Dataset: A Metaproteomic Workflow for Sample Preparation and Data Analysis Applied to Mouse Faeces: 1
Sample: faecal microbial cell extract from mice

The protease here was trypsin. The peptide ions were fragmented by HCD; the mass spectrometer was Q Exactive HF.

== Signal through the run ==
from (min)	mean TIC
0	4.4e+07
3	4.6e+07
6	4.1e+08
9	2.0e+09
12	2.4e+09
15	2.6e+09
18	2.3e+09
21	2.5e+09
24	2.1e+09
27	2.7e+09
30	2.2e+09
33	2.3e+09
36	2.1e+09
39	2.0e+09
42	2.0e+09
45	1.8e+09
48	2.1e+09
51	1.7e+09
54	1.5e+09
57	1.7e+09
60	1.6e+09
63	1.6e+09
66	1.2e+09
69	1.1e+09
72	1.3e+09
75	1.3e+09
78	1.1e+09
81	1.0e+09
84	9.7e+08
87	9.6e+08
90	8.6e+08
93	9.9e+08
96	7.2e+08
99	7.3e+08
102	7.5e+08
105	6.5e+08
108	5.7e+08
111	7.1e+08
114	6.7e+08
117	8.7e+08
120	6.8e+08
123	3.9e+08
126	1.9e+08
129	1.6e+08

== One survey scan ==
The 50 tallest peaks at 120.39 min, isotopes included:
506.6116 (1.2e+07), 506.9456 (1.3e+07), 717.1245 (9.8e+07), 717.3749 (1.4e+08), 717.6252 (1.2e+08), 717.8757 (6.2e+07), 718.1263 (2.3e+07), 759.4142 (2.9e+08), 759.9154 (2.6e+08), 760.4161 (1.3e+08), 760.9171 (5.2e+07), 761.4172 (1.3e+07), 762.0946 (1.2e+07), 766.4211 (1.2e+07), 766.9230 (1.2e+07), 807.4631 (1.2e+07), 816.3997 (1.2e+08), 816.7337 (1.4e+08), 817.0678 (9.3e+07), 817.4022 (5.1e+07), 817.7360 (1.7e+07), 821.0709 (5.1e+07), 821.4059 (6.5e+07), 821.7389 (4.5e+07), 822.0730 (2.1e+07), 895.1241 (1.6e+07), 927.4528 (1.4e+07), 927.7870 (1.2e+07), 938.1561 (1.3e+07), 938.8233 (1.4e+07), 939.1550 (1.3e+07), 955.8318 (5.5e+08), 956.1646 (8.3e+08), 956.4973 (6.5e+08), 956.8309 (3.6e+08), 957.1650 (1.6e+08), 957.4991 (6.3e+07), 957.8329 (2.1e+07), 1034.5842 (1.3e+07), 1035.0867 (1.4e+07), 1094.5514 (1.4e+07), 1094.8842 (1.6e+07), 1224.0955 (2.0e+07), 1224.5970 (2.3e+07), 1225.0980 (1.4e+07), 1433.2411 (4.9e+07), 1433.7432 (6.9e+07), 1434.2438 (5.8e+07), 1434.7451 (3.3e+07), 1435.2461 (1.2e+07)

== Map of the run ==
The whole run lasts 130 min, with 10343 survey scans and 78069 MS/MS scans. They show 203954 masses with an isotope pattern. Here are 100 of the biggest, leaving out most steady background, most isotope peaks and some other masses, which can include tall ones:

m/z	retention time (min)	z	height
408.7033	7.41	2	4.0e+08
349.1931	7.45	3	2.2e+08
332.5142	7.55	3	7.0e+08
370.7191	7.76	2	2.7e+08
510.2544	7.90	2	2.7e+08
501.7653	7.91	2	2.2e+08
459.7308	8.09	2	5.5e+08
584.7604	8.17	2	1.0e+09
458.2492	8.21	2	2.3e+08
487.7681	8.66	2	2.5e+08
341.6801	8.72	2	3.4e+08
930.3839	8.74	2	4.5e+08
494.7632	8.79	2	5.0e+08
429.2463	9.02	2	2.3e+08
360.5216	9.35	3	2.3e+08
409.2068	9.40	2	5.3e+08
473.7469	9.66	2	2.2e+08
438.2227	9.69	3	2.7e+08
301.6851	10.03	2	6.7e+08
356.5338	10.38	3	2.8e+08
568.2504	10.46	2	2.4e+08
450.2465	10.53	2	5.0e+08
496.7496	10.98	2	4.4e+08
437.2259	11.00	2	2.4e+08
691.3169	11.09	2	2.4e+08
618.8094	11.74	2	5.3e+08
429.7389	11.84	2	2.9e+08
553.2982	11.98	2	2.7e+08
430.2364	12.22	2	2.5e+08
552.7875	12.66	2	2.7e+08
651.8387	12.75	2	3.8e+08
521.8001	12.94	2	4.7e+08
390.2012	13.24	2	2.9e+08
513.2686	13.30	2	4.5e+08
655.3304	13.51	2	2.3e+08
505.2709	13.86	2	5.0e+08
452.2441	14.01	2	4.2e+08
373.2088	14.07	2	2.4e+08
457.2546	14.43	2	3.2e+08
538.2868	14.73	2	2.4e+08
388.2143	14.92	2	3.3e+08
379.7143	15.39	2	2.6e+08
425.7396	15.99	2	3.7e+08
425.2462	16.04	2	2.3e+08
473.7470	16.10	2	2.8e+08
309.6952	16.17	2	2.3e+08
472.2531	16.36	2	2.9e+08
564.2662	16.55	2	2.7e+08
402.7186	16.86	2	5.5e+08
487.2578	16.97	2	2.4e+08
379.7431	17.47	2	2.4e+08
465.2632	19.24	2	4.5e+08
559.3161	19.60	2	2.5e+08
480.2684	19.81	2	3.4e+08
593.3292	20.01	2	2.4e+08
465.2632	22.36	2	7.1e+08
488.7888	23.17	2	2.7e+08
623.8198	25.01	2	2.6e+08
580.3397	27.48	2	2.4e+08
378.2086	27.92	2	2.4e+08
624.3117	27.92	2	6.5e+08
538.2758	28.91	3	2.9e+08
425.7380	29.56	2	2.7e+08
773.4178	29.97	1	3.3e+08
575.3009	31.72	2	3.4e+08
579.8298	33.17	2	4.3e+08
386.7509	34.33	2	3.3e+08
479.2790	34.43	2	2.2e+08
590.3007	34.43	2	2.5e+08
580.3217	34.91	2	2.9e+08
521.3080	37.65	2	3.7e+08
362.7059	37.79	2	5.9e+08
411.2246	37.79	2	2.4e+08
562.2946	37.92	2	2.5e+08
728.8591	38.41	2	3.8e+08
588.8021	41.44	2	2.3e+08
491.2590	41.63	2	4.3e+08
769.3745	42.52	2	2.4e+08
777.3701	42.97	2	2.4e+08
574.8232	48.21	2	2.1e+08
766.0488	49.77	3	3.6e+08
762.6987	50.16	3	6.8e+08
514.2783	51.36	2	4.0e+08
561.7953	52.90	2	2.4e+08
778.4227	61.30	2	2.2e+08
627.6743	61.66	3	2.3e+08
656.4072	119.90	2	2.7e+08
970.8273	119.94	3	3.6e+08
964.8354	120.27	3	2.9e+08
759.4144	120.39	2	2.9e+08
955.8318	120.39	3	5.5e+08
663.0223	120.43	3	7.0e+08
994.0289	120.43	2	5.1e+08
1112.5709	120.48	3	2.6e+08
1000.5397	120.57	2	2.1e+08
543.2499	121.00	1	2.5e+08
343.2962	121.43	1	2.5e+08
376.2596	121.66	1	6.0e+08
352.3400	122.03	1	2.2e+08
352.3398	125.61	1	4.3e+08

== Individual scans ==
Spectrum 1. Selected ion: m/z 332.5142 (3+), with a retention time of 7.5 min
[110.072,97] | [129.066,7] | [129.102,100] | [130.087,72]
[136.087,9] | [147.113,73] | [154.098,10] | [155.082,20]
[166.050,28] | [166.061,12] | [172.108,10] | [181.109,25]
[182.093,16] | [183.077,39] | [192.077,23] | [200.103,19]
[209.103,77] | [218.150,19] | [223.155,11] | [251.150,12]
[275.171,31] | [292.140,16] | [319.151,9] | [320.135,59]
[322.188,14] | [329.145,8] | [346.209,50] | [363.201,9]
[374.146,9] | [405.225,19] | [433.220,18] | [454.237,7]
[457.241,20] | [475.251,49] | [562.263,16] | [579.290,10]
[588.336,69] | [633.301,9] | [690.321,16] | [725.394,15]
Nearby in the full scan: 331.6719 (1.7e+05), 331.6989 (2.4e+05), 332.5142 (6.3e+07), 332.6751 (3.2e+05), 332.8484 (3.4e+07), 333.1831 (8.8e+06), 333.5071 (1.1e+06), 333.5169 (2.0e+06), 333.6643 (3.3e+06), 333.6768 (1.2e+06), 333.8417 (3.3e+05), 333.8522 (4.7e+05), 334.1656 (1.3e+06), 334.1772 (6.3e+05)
Ions assigned: 110.072 -> H immonium | 129.066 -> int. AG | 129.102 -> y1-18 | 130.087 -> y1-17 | 147.113 -> y1 | 172.108 -> a2 | 181.109 -> int. AH-28 | 182.093 -> b2-18 | 183.077 -> b2-17 | 200.103 -> b2 | 209.103 -> int. AH | 218.150 -> y2 | 223.155 -> int. HI-28 | 251.150 -> int. HI | 275.171 -> y3 | 322.188 -> int. AHI | 329.145 -> int. EAGA | 346.209 -> y4 | 363.201 -> y7^2 | 454.237 -> y9-17^2 | 457.241 -> y5-18 | 475.251 -> y5 | 588.336 -> y6 | 633.301 -> b6-17 | 725.394 -> y7
Putative peptide: AQAHIEAGAK [99%]

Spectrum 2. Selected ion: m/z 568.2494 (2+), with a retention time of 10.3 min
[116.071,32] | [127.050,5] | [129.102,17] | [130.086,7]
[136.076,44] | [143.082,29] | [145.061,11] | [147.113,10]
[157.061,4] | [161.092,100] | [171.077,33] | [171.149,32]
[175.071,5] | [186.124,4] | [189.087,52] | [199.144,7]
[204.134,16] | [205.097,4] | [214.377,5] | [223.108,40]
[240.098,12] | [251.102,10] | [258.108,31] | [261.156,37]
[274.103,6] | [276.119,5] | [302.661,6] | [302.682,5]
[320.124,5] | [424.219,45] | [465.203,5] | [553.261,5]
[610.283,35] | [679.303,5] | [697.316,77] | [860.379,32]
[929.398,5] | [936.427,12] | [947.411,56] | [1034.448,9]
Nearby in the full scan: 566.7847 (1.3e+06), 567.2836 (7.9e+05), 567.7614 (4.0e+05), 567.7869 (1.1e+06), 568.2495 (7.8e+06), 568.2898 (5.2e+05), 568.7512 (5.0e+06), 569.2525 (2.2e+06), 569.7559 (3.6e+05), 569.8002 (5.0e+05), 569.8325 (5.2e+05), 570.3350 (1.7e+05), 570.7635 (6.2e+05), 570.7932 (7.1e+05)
Ions assigned: 127.050 -> int. SG-18 | 129.102 -> y1-18 | 130.086 -> y1-17 | 136.076 -> Y immonium | 145.061 -> int. SG | 147.113 -> y1 | 157.061 -> int. SS-18 | 161.092 -> a2 | 171.077 -> b2-18 | 175.071 -> int. SS | 186.124 -> y2-18 | 189.087 -> b2 | 204.134 -> y2 | 223.108 -> int. SY-28 | 251.102 -> int. SY | 258.108 -> b3-18 | 261.156 -> y3 | 274.103 -> int. SGE | 276.119 -> b3 | 424.219 -> y4 | 465.203 -> y9-18^2 | 553.261 -> y5 | 610.283 -> y6 | 679.303 -> y7-18 | 697.316 -> y7 | 860.379 -> y8 | 929.398 -> y9-18 | 947.411 -> y9 | 1034.448 -> y10
Putative peptide: TSSYSGEYGGK [99%]

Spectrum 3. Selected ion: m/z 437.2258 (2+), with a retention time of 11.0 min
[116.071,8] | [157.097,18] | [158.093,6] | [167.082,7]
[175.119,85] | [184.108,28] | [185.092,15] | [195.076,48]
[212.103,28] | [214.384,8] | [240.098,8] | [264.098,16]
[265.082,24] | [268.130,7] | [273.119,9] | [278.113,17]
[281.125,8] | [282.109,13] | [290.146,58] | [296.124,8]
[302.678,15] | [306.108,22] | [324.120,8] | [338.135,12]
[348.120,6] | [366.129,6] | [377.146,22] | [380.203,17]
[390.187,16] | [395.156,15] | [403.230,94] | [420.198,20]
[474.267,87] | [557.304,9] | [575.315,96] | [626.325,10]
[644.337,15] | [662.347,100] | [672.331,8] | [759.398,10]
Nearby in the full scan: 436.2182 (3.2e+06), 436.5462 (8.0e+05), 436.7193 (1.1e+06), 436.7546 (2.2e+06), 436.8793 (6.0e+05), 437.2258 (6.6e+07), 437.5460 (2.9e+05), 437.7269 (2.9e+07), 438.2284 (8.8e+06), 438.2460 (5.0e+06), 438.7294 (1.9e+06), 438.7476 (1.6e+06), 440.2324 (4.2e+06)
Ions assigned: 157.097 -> int. PS-28 | 158.093 -> y1-17 | 167.082 -> int. PS-18 | 175.119 -> y1 | 184.108 -> a2 | 185.092 -> int. PS | 195.076 -> b2-17 | 212.103 -> b2 | 273.119 -> y2-17 | 281.125 -> b3-18 | 282.109 -> b3-17 | 290.146 -> y2 | 380.203 -> y7^2 | 403.230 -> y3 | 474.267 -> y4 | 557.304 -> y5-18 | 575.315 -> y5 | 644.337 -> y6-18 | 662.347 -> y6 | 759.398 -> y7
Putative peptide: NPSTALDR [99%]

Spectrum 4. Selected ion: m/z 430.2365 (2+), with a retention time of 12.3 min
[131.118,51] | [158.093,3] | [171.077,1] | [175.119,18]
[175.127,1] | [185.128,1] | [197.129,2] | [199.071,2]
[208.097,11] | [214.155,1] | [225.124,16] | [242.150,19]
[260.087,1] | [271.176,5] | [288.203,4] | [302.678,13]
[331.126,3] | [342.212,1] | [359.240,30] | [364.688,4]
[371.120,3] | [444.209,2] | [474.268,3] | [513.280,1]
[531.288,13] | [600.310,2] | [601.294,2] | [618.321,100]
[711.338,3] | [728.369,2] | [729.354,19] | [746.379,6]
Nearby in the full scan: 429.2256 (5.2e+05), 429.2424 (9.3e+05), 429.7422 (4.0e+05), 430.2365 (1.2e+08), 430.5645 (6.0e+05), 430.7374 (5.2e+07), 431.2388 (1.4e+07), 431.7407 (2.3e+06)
Ions assigned: 158.093 -> y1-17 | 175.119 -> y1 | 185.128 -> int. AL | 214.155 -> a2 | 225.124 -> b2-17 | 242.150 -> b2 | 260.087 -> int. SGD | 271.176 -> y2-17 | 288.203 -> y2 | 331.126 -> int. SGDA | 342.212 -> y3-17 | 359.240 -> y3 | 364.688 -> y7-18^2 | 474.268 -> y4 | 513.280 -> y5-18 | 531.288 -> y5 | 600.310 -> y6-18 | 601.294 -> y6-17 | 618.321 -> y6 | 728.369 -> y7-18 | 729.354 -> y7-17 | 746.379 -> y7
Putative peptide: LQSGDALR [99%]

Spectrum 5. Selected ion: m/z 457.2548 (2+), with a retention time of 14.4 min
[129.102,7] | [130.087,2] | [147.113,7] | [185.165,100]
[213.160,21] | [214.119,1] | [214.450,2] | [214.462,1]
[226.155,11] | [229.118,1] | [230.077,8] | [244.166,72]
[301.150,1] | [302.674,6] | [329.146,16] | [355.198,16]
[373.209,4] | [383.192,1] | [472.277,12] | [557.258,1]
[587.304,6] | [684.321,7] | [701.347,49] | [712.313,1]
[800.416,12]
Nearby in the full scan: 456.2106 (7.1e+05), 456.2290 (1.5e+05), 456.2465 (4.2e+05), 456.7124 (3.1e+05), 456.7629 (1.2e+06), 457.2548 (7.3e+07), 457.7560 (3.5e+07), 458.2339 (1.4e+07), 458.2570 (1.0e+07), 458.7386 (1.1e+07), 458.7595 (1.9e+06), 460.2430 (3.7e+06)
Ions assigned: 129.102 -> y1-18 | 130.087 -> y1-17 | 147.113 -> y1 | 185.165 -> a2 | 213.160 -> b2 | 214.119 -> int. VN | 226.155 -> y2-18 | 229.118 -> int. VE | 230.077 -> int. ND | 244.166 -> y2 | 329.146 -> int. VND | 355.198 -> y3-18 | 373.209 -> y3 | 472.277 -> y4 | 587.304 -> y5 | 684.321 -> y6-17 | 701.347 -> y6 | 800.416 -> y7
Putative peptide: LVNDVEPK [99%]

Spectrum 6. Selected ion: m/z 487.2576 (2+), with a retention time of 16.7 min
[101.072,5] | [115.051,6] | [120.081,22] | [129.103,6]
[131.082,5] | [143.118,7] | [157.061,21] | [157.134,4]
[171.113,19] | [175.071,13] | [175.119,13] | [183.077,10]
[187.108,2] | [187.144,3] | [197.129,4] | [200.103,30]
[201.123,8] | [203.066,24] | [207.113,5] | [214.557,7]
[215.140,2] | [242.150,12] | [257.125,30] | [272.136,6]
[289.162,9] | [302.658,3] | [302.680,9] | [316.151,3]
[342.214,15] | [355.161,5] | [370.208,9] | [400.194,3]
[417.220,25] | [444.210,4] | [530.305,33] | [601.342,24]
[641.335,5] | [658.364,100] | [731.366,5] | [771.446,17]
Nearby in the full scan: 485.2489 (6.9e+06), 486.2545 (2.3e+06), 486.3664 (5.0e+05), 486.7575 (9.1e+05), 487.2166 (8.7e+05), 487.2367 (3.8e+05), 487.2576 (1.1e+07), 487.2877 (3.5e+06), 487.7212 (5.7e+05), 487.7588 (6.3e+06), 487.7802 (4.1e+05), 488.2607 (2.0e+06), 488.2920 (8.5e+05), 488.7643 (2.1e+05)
Ions assigned: 101.072 -> Q immonium | 143.118 -> int. LG-28 | 171.113 -> int. LG | 175.071 -> a2 | 175.119 -> y1 | 203.066 -> b2 | 242.150 -> int. LQ | 272.136 -> y2-17 | 289.162 -> y2 | 316.151 -> b3 | 355.161 -> b4-18 | 370.208 -> int. GALQ | 400.194 -> y3-17 | 417.220 -> y3 | 444.210 -> b5 | 530.305 -> y4 | 601.342 -> y5 | 641.335 -> y6-17 | 658.364 -> y6 | 771.446 -> y7
Putative peptide: SDLGALQNR [99%]

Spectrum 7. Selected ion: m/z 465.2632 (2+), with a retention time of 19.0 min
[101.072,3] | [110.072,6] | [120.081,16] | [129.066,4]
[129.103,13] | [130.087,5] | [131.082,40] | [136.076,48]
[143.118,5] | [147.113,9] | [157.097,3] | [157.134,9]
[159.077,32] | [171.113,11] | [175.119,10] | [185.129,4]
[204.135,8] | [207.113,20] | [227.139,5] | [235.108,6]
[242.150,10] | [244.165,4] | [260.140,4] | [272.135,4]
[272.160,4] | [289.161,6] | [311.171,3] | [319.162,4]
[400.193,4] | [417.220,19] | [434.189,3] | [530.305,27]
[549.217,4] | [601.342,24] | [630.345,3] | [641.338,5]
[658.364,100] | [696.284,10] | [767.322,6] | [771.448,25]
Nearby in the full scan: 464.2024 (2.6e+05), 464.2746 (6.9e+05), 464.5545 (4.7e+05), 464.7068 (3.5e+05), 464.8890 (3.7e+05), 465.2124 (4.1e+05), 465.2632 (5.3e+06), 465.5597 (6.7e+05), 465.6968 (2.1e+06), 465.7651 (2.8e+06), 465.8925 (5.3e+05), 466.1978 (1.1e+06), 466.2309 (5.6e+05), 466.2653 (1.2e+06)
Ions assigned: 101.072 -> Q immonium | 129.066 -> int. GA | 131.082 -> a2 | 143.118 -> int. LG-28 | 157.134 -> int. AL-28 | 159.077 -> b2 | 171.113 -> int. LG | 175.119 -> y1 | 185.129 -> int. AL | 242.150 -> int. IQ | 244.165 -> a3 | 272.135 -> y2-17 | 272.160 -> b3 | 289.161 -> y2 | 311.171 -> b4-18 | 400.193 -> y3-17 | 417.220 -> y3 | 530.305 -> y4 | 601.342 -> y5 | 641.338 -> y6-17 | 658.364 -> y6 | 771.448 -> y7
Putative peptide: SALGAIQNR [99%]

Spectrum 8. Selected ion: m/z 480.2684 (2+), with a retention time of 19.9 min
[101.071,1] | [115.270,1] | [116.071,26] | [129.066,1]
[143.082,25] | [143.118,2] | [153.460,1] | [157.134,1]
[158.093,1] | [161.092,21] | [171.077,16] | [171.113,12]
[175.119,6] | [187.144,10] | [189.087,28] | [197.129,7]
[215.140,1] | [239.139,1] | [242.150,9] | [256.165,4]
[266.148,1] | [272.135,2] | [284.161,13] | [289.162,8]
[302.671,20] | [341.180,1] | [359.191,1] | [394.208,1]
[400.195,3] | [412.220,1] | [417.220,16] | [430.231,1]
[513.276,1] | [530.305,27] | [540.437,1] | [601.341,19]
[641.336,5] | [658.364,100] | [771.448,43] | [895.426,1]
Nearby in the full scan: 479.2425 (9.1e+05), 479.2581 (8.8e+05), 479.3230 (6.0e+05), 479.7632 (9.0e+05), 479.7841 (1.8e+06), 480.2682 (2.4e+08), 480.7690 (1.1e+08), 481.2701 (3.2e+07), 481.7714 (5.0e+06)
Ions assigned: 101.071 -> Q immonium | 158.093 -> y1-17 | 161.092 -> a2 | 171.077 -> b2-18 | 175.119 -> y1 | 189.087 -> b2 | 242.150 -> int. LQ | 272.135 -> y2-17 | 284.161 -> b3-18 | 289.162 -> y2 | 400.195 -> y3-17 | 412.220 -> b4-18 | 417.220 -> y3 | 430.231 -> b4 | 513.276 -> y4-17 | 530.305 -> y4 | 641.336 -> y5-17 | 658.364 -> y5 | 771.448 -> y6
Putative peptide: TSLQLQNR [99%]

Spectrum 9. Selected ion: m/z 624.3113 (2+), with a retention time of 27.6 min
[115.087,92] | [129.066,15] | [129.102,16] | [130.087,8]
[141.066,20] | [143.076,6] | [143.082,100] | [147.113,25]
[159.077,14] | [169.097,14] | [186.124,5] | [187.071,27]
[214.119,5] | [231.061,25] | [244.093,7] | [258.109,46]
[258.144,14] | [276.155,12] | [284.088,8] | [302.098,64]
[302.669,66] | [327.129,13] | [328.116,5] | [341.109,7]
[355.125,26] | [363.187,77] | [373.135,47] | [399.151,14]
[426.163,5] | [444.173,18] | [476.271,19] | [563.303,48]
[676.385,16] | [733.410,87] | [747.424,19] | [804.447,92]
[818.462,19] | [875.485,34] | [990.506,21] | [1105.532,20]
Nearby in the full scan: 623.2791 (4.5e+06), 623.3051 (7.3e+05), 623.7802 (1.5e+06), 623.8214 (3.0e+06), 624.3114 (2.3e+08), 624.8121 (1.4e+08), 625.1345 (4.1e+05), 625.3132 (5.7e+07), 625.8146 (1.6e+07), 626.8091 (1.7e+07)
Ions assigned: 115.087 -> a2 | 129.066 -> int. AG | 129.102 -> y1-18 | 130.087 -> y1-17 | 143.082 -> b2 | 147.113 -> y1 | 159.077 -> int. AD-28 | 187.071 -> int. AD | 231.061 -> int. DD | 258.109 -> b3 | 258.144 -> y2-18 | 276.155 -> y2 | 302.098 -> int. ADD | 355.125 -> b4-18 | 363.187 -> y3 | 373.135 -> b4 | 426.163 -> b5-18 | 444.173 -> b5 | 476.271 -> y4 | 563.303 -> y5 | 676.385 -> y6 | 733.410 -> y7 | 804.447 -> y8 | 875.485 -> y9 | 990.506 -> y10 | 1105.532 -> y11
Putative peptide: AADDAAGLSISEK [99%]

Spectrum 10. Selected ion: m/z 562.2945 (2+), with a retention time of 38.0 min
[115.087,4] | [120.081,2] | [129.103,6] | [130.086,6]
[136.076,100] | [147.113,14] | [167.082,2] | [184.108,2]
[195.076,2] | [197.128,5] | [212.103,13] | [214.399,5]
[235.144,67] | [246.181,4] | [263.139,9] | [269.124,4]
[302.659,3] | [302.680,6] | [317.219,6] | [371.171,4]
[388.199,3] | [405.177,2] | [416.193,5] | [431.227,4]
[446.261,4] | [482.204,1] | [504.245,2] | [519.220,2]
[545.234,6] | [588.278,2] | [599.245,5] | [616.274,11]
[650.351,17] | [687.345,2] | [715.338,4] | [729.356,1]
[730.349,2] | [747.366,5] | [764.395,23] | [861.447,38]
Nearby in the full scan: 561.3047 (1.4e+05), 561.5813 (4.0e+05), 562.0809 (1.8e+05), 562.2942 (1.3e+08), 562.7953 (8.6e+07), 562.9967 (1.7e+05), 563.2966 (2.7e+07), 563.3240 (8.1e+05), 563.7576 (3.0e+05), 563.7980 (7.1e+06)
Ions assigned: 120.081 -> F immonium | 129.103 -> y1-18 | 130.086 -> y1-17 | 136.076 -> Y immonium | 147.113 -> y1 | 184.108 -> int. PN-28 | 212.103 -> int. PN | 235.144 -> a2 | 246.181 -> y2 | 263.139 -> b2 | 269.124 -> int. PNG | 317.219 -> y3 | 405.177 -> int. GFEA | 416.193 -> int. PNGF | 431.227 -> y8^2 | 446.261 -> y4 | 504.245 -> y9-17^2 | 545.234 -> int. PNGFE | 616.274 -> int. PNGFEA | 650.351 -> y6 | 747.366 -> y7-17 | 764.395 -> y7 | 861.447 -> y8
Putative peptide: VYPNGFEAVK [99%]

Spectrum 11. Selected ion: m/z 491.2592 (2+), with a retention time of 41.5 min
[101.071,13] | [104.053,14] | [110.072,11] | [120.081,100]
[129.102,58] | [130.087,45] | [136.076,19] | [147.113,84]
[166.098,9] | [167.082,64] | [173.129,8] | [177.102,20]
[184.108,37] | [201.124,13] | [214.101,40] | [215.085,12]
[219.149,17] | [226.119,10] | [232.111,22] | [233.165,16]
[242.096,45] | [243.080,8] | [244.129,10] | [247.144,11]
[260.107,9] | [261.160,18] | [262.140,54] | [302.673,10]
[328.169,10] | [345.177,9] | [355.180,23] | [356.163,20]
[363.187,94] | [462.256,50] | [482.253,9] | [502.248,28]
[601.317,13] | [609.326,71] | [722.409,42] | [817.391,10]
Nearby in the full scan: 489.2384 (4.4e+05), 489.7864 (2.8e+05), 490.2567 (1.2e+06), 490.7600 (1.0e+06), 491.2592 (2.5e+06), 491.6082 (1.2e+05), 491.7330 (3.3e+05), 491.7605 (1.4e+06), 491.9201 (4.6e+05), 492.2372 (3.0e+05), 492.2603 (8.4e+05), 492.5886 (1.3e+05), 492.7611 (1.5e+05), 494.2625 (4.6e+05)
Ions assigned: 101.071 -> a1 | 104.053 -> M immonium | 120.081 -> F immonium | 129.102 -> y1-18 | 130.087 -> y1-17 | 147.113 -> y1 | 173.129 -> int. VT-28 | 201.124 -> int. VT | 219.149 -> int. FV-28 | 232.111 -> a2 | 233.165 -> int. IF-28 | 242.096 -> b2-18 | 243.080 -> b2-17 | 244.129 -> y2-18 | 247.144 -> int. FV | 260.107 -> b2 | 261.160 -> int. IF | 262.140 -> y2 | 345.177 -> y3-18 | 355.180 -> b3-18 | 356.163 -> b3-17 | 363.187 -> y3 | 462.256 -> y4 | 482.253 -> p-18^2 | 502.248 -> b4-18 | 601.317 -> b5-18 | 609.326 -> y5 | 722.409 -> y6 | 817.391 -> b7-18
Putative peptide: QMIFVTDK [99%]

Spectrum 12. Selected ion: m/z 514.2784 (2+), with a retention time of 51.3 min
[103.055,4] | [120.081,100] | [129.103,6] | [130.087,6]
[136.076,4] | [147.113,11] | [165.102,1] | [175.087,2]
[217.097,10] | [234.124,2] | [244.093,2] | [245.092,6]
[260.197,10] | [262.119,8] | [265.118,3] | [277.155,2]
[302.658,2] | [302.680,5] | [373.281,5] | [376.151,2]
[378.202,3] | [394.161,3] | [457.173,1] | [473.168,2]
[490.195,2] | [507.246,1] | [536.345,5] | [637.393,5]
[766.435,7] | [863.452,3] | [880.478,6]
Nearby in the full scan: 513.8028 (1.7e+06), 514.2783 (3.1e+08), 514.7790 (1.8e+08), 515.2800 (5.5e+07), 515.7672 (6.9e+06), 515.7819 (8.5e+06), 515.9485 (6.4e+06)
Ions assigned: 120.081 -> F immonium | 129.103 -> y1-18 | 130.087 -> y1-17 | 136.076 -> Y immonium | 147.113 -> y1 | 234.124 -> a2 | 244.093 -> int. NE | 245.092 -> b2-17 | 260.197 -> y2 | 262.119 -> b2 | 265.118 -> int. TY | 277.155 -> int. YL | 373.281 -> y3 | 376.151 -> int. ETY-18 | 378.202 -> int. TYL | 394.161 -> int. ETY | 507.246 -> int. ETYL | 536.345 -> y4 | 637.393 -> y5 | 766.435 -> y6 | 863.452 -> y7-17 | 880.478 -> y7
Putative peptide: FNETYLLK [99%]

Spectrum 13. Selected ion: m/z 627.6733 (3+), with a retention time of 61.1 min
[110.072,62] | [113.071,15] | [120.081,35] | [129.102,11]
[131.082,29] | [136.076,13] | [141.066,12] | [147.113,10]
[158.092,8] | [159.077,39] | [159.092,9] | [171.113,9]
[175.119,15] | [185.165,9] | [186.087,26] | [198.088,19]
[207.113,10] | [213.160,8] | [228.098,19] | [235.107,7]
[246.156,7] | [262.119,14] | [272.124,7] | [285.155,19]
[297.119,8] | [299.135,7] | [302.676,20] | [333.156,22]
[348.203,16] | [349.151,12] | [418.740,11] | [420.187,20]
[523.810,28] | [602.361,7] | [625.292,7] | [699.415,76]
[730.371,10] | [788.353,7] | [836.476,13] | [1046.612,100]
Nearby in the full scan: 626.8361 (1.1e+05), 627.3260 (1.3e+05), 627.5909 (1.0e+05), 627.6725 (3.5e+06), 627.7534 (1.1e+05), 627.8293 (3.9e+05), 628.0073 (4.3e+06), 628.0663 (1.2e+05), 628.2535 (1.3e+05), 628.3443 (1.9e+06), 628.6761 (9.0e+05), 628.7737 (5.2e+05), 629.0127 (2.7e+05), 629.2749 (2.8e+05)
Ions assigned: 110.072 -> H immonium | 120.081 -> F immonium | 131.082 -> a2 | 141.066 -> b2-18 | 158.092 -> y1-17 | 159.077 -> b2 | 171.113 -> int. AV | 175.119 -> y1 | 185.165 -> int. VL-28 | 186.087 -> int. NA | 198.088 -> b3-18 | 207.113 -> int. SF-28 | 213.160 -> int. VL | 235.107 -> int. SF | 262.119 -> int. FN | 285.155 -> int. NAV | 299.135 -> b4-18 | 333.156 -> int. FNA | 348.203 -> int. PLH | 349.151 -> int. SFN | 418.740 -> y7^2 | 420.187 -> int. SFNA | 523.810 -> y9^2 | 602.361 -> y5 | 699.415 -> y6 | 836.476 -> y7 | 1046.612 -> y9
Putative peptide: ASGTSFNAVPLHPNTVLR [90%]

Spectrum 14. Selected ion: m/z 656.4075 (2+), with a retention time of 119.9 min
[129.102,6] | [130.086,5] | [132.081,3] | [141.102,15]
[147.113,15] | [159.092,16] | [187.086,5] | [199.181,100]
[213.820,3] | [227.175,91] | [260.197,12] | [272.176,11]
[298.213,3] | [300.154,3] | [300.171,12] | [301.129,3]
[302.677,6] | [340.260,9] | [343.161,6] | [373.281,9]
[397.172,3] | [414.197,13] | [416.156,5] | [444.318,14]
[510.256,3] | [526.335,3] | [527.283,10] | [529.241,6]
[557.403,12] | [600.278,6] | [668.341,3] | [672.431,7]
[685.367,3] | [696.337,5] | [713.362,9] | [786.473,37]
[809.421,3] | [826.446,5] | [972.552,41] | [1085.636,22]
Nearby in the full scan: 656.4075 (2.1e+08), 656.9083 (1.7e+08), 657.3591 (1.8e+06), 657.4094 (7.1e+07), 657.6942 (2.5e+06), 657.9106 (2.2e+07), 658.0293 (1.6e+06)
Ions assigned: 129.102 -> y1-18 | 130.086 -> y1-17 | 147.113 -> y1 | 159.092 -> W immonium | 199.181 -> a2 | 227.175 -> b2 | 260.197 -> y2 | 272.176 -> int. LW-28 | 298.213 -> int. IAI | 300.154 -> int. DIA | 300.171 -> int. LW | 301.129 -> int. WN | 340.260 -> b3 | 343.161 -> int. NDI | 373.281 -> y3 | 414.197 -> int. NDIA | 416.156 -> int. WND | 444.318 -> y4 | 526.335 -> b4 | 529.241 -> int. LWND | 557.403 -> y5 | 672.431 -> y6 | 786.473 -> y7 | 972.552 -> y8 | 1085.636 -> y9
Putative peptide: LLLWNDIAIIK [99%]

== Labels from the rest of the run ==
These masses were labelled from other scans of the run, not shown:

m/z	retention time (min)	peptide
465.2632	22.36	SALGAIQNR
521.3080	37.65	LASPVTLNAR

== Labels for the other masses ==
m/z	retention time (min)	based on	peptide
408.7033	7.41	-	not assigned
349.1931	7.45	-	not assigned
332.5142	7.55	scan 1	AQAHIEAGAK
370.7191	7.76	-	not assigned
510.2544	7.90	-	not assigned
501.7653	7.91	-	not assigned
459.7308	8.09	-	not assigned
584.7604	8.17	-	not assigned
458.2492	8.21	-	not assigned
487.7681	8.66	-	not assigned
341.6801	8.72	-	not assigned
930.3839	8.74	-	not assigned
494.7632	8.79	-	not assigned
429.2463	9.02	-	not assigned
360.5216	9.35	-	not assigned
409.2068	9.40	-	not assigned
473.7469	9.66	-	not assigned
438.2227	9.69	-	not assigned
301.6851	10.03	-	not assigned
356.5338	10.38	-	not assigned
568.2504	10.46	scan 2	TSSYSGEYGGK
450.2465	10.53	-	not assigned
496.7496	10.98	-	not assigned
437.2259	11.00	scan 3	NPSTALDR
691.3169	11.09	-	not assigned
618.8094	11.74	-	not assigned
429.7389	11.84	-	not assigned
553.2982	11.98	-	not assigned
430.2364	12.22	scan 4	LQSGDALR
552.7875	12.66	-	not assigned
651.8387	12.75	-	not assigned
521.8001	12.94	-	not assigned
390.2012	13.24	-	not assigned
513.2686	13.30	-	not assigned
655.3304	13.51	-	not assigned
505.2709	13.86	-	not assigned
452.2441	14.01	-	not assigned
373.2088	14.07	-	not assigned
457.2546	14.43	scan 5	LVNDVEPK
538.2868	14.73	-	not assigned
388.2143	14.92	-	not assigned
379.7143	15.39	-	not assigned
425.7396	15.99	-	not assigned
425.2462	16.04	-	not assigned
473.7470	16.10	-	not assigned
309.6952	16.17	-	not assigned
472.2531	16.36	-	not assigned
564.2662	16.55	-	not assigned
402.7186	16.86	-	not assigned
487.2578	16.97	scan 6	SDLGALQNR
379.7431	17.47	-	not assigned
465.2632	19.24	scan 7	SALGAIQNR
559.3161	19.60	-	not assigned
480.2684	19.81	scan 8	TSLQLQNR
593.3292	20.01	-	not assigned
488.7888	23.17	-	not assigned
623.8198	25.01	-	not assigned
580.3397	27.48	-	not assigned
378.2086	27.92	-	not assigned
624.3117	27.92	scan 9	AADDAAGLSISEK
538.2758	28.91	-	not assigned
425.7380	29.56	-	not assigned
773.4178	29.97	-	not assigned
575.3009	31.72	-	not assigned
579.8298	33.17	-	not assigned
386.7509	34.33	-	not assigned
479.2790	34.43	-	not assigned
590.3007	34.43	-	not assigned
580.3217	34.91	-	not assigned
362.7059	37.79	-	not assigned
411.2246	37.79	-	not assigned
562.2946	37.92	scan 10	VYPNGFEAVK
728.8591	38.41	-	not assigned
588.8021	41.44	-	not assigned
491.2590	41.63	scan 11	QMIFVTDK
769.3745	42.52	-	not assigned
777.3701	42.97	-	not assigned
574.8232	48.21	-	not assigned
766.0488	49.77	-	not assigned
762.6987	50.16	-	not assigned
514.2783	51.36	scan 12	FNETYLLK
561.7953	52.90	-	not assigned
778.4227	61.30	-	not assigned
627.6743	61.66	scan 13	ASGTSFNAVPLHPNTVLR
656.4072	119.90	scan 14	LLLWNDIAIIK
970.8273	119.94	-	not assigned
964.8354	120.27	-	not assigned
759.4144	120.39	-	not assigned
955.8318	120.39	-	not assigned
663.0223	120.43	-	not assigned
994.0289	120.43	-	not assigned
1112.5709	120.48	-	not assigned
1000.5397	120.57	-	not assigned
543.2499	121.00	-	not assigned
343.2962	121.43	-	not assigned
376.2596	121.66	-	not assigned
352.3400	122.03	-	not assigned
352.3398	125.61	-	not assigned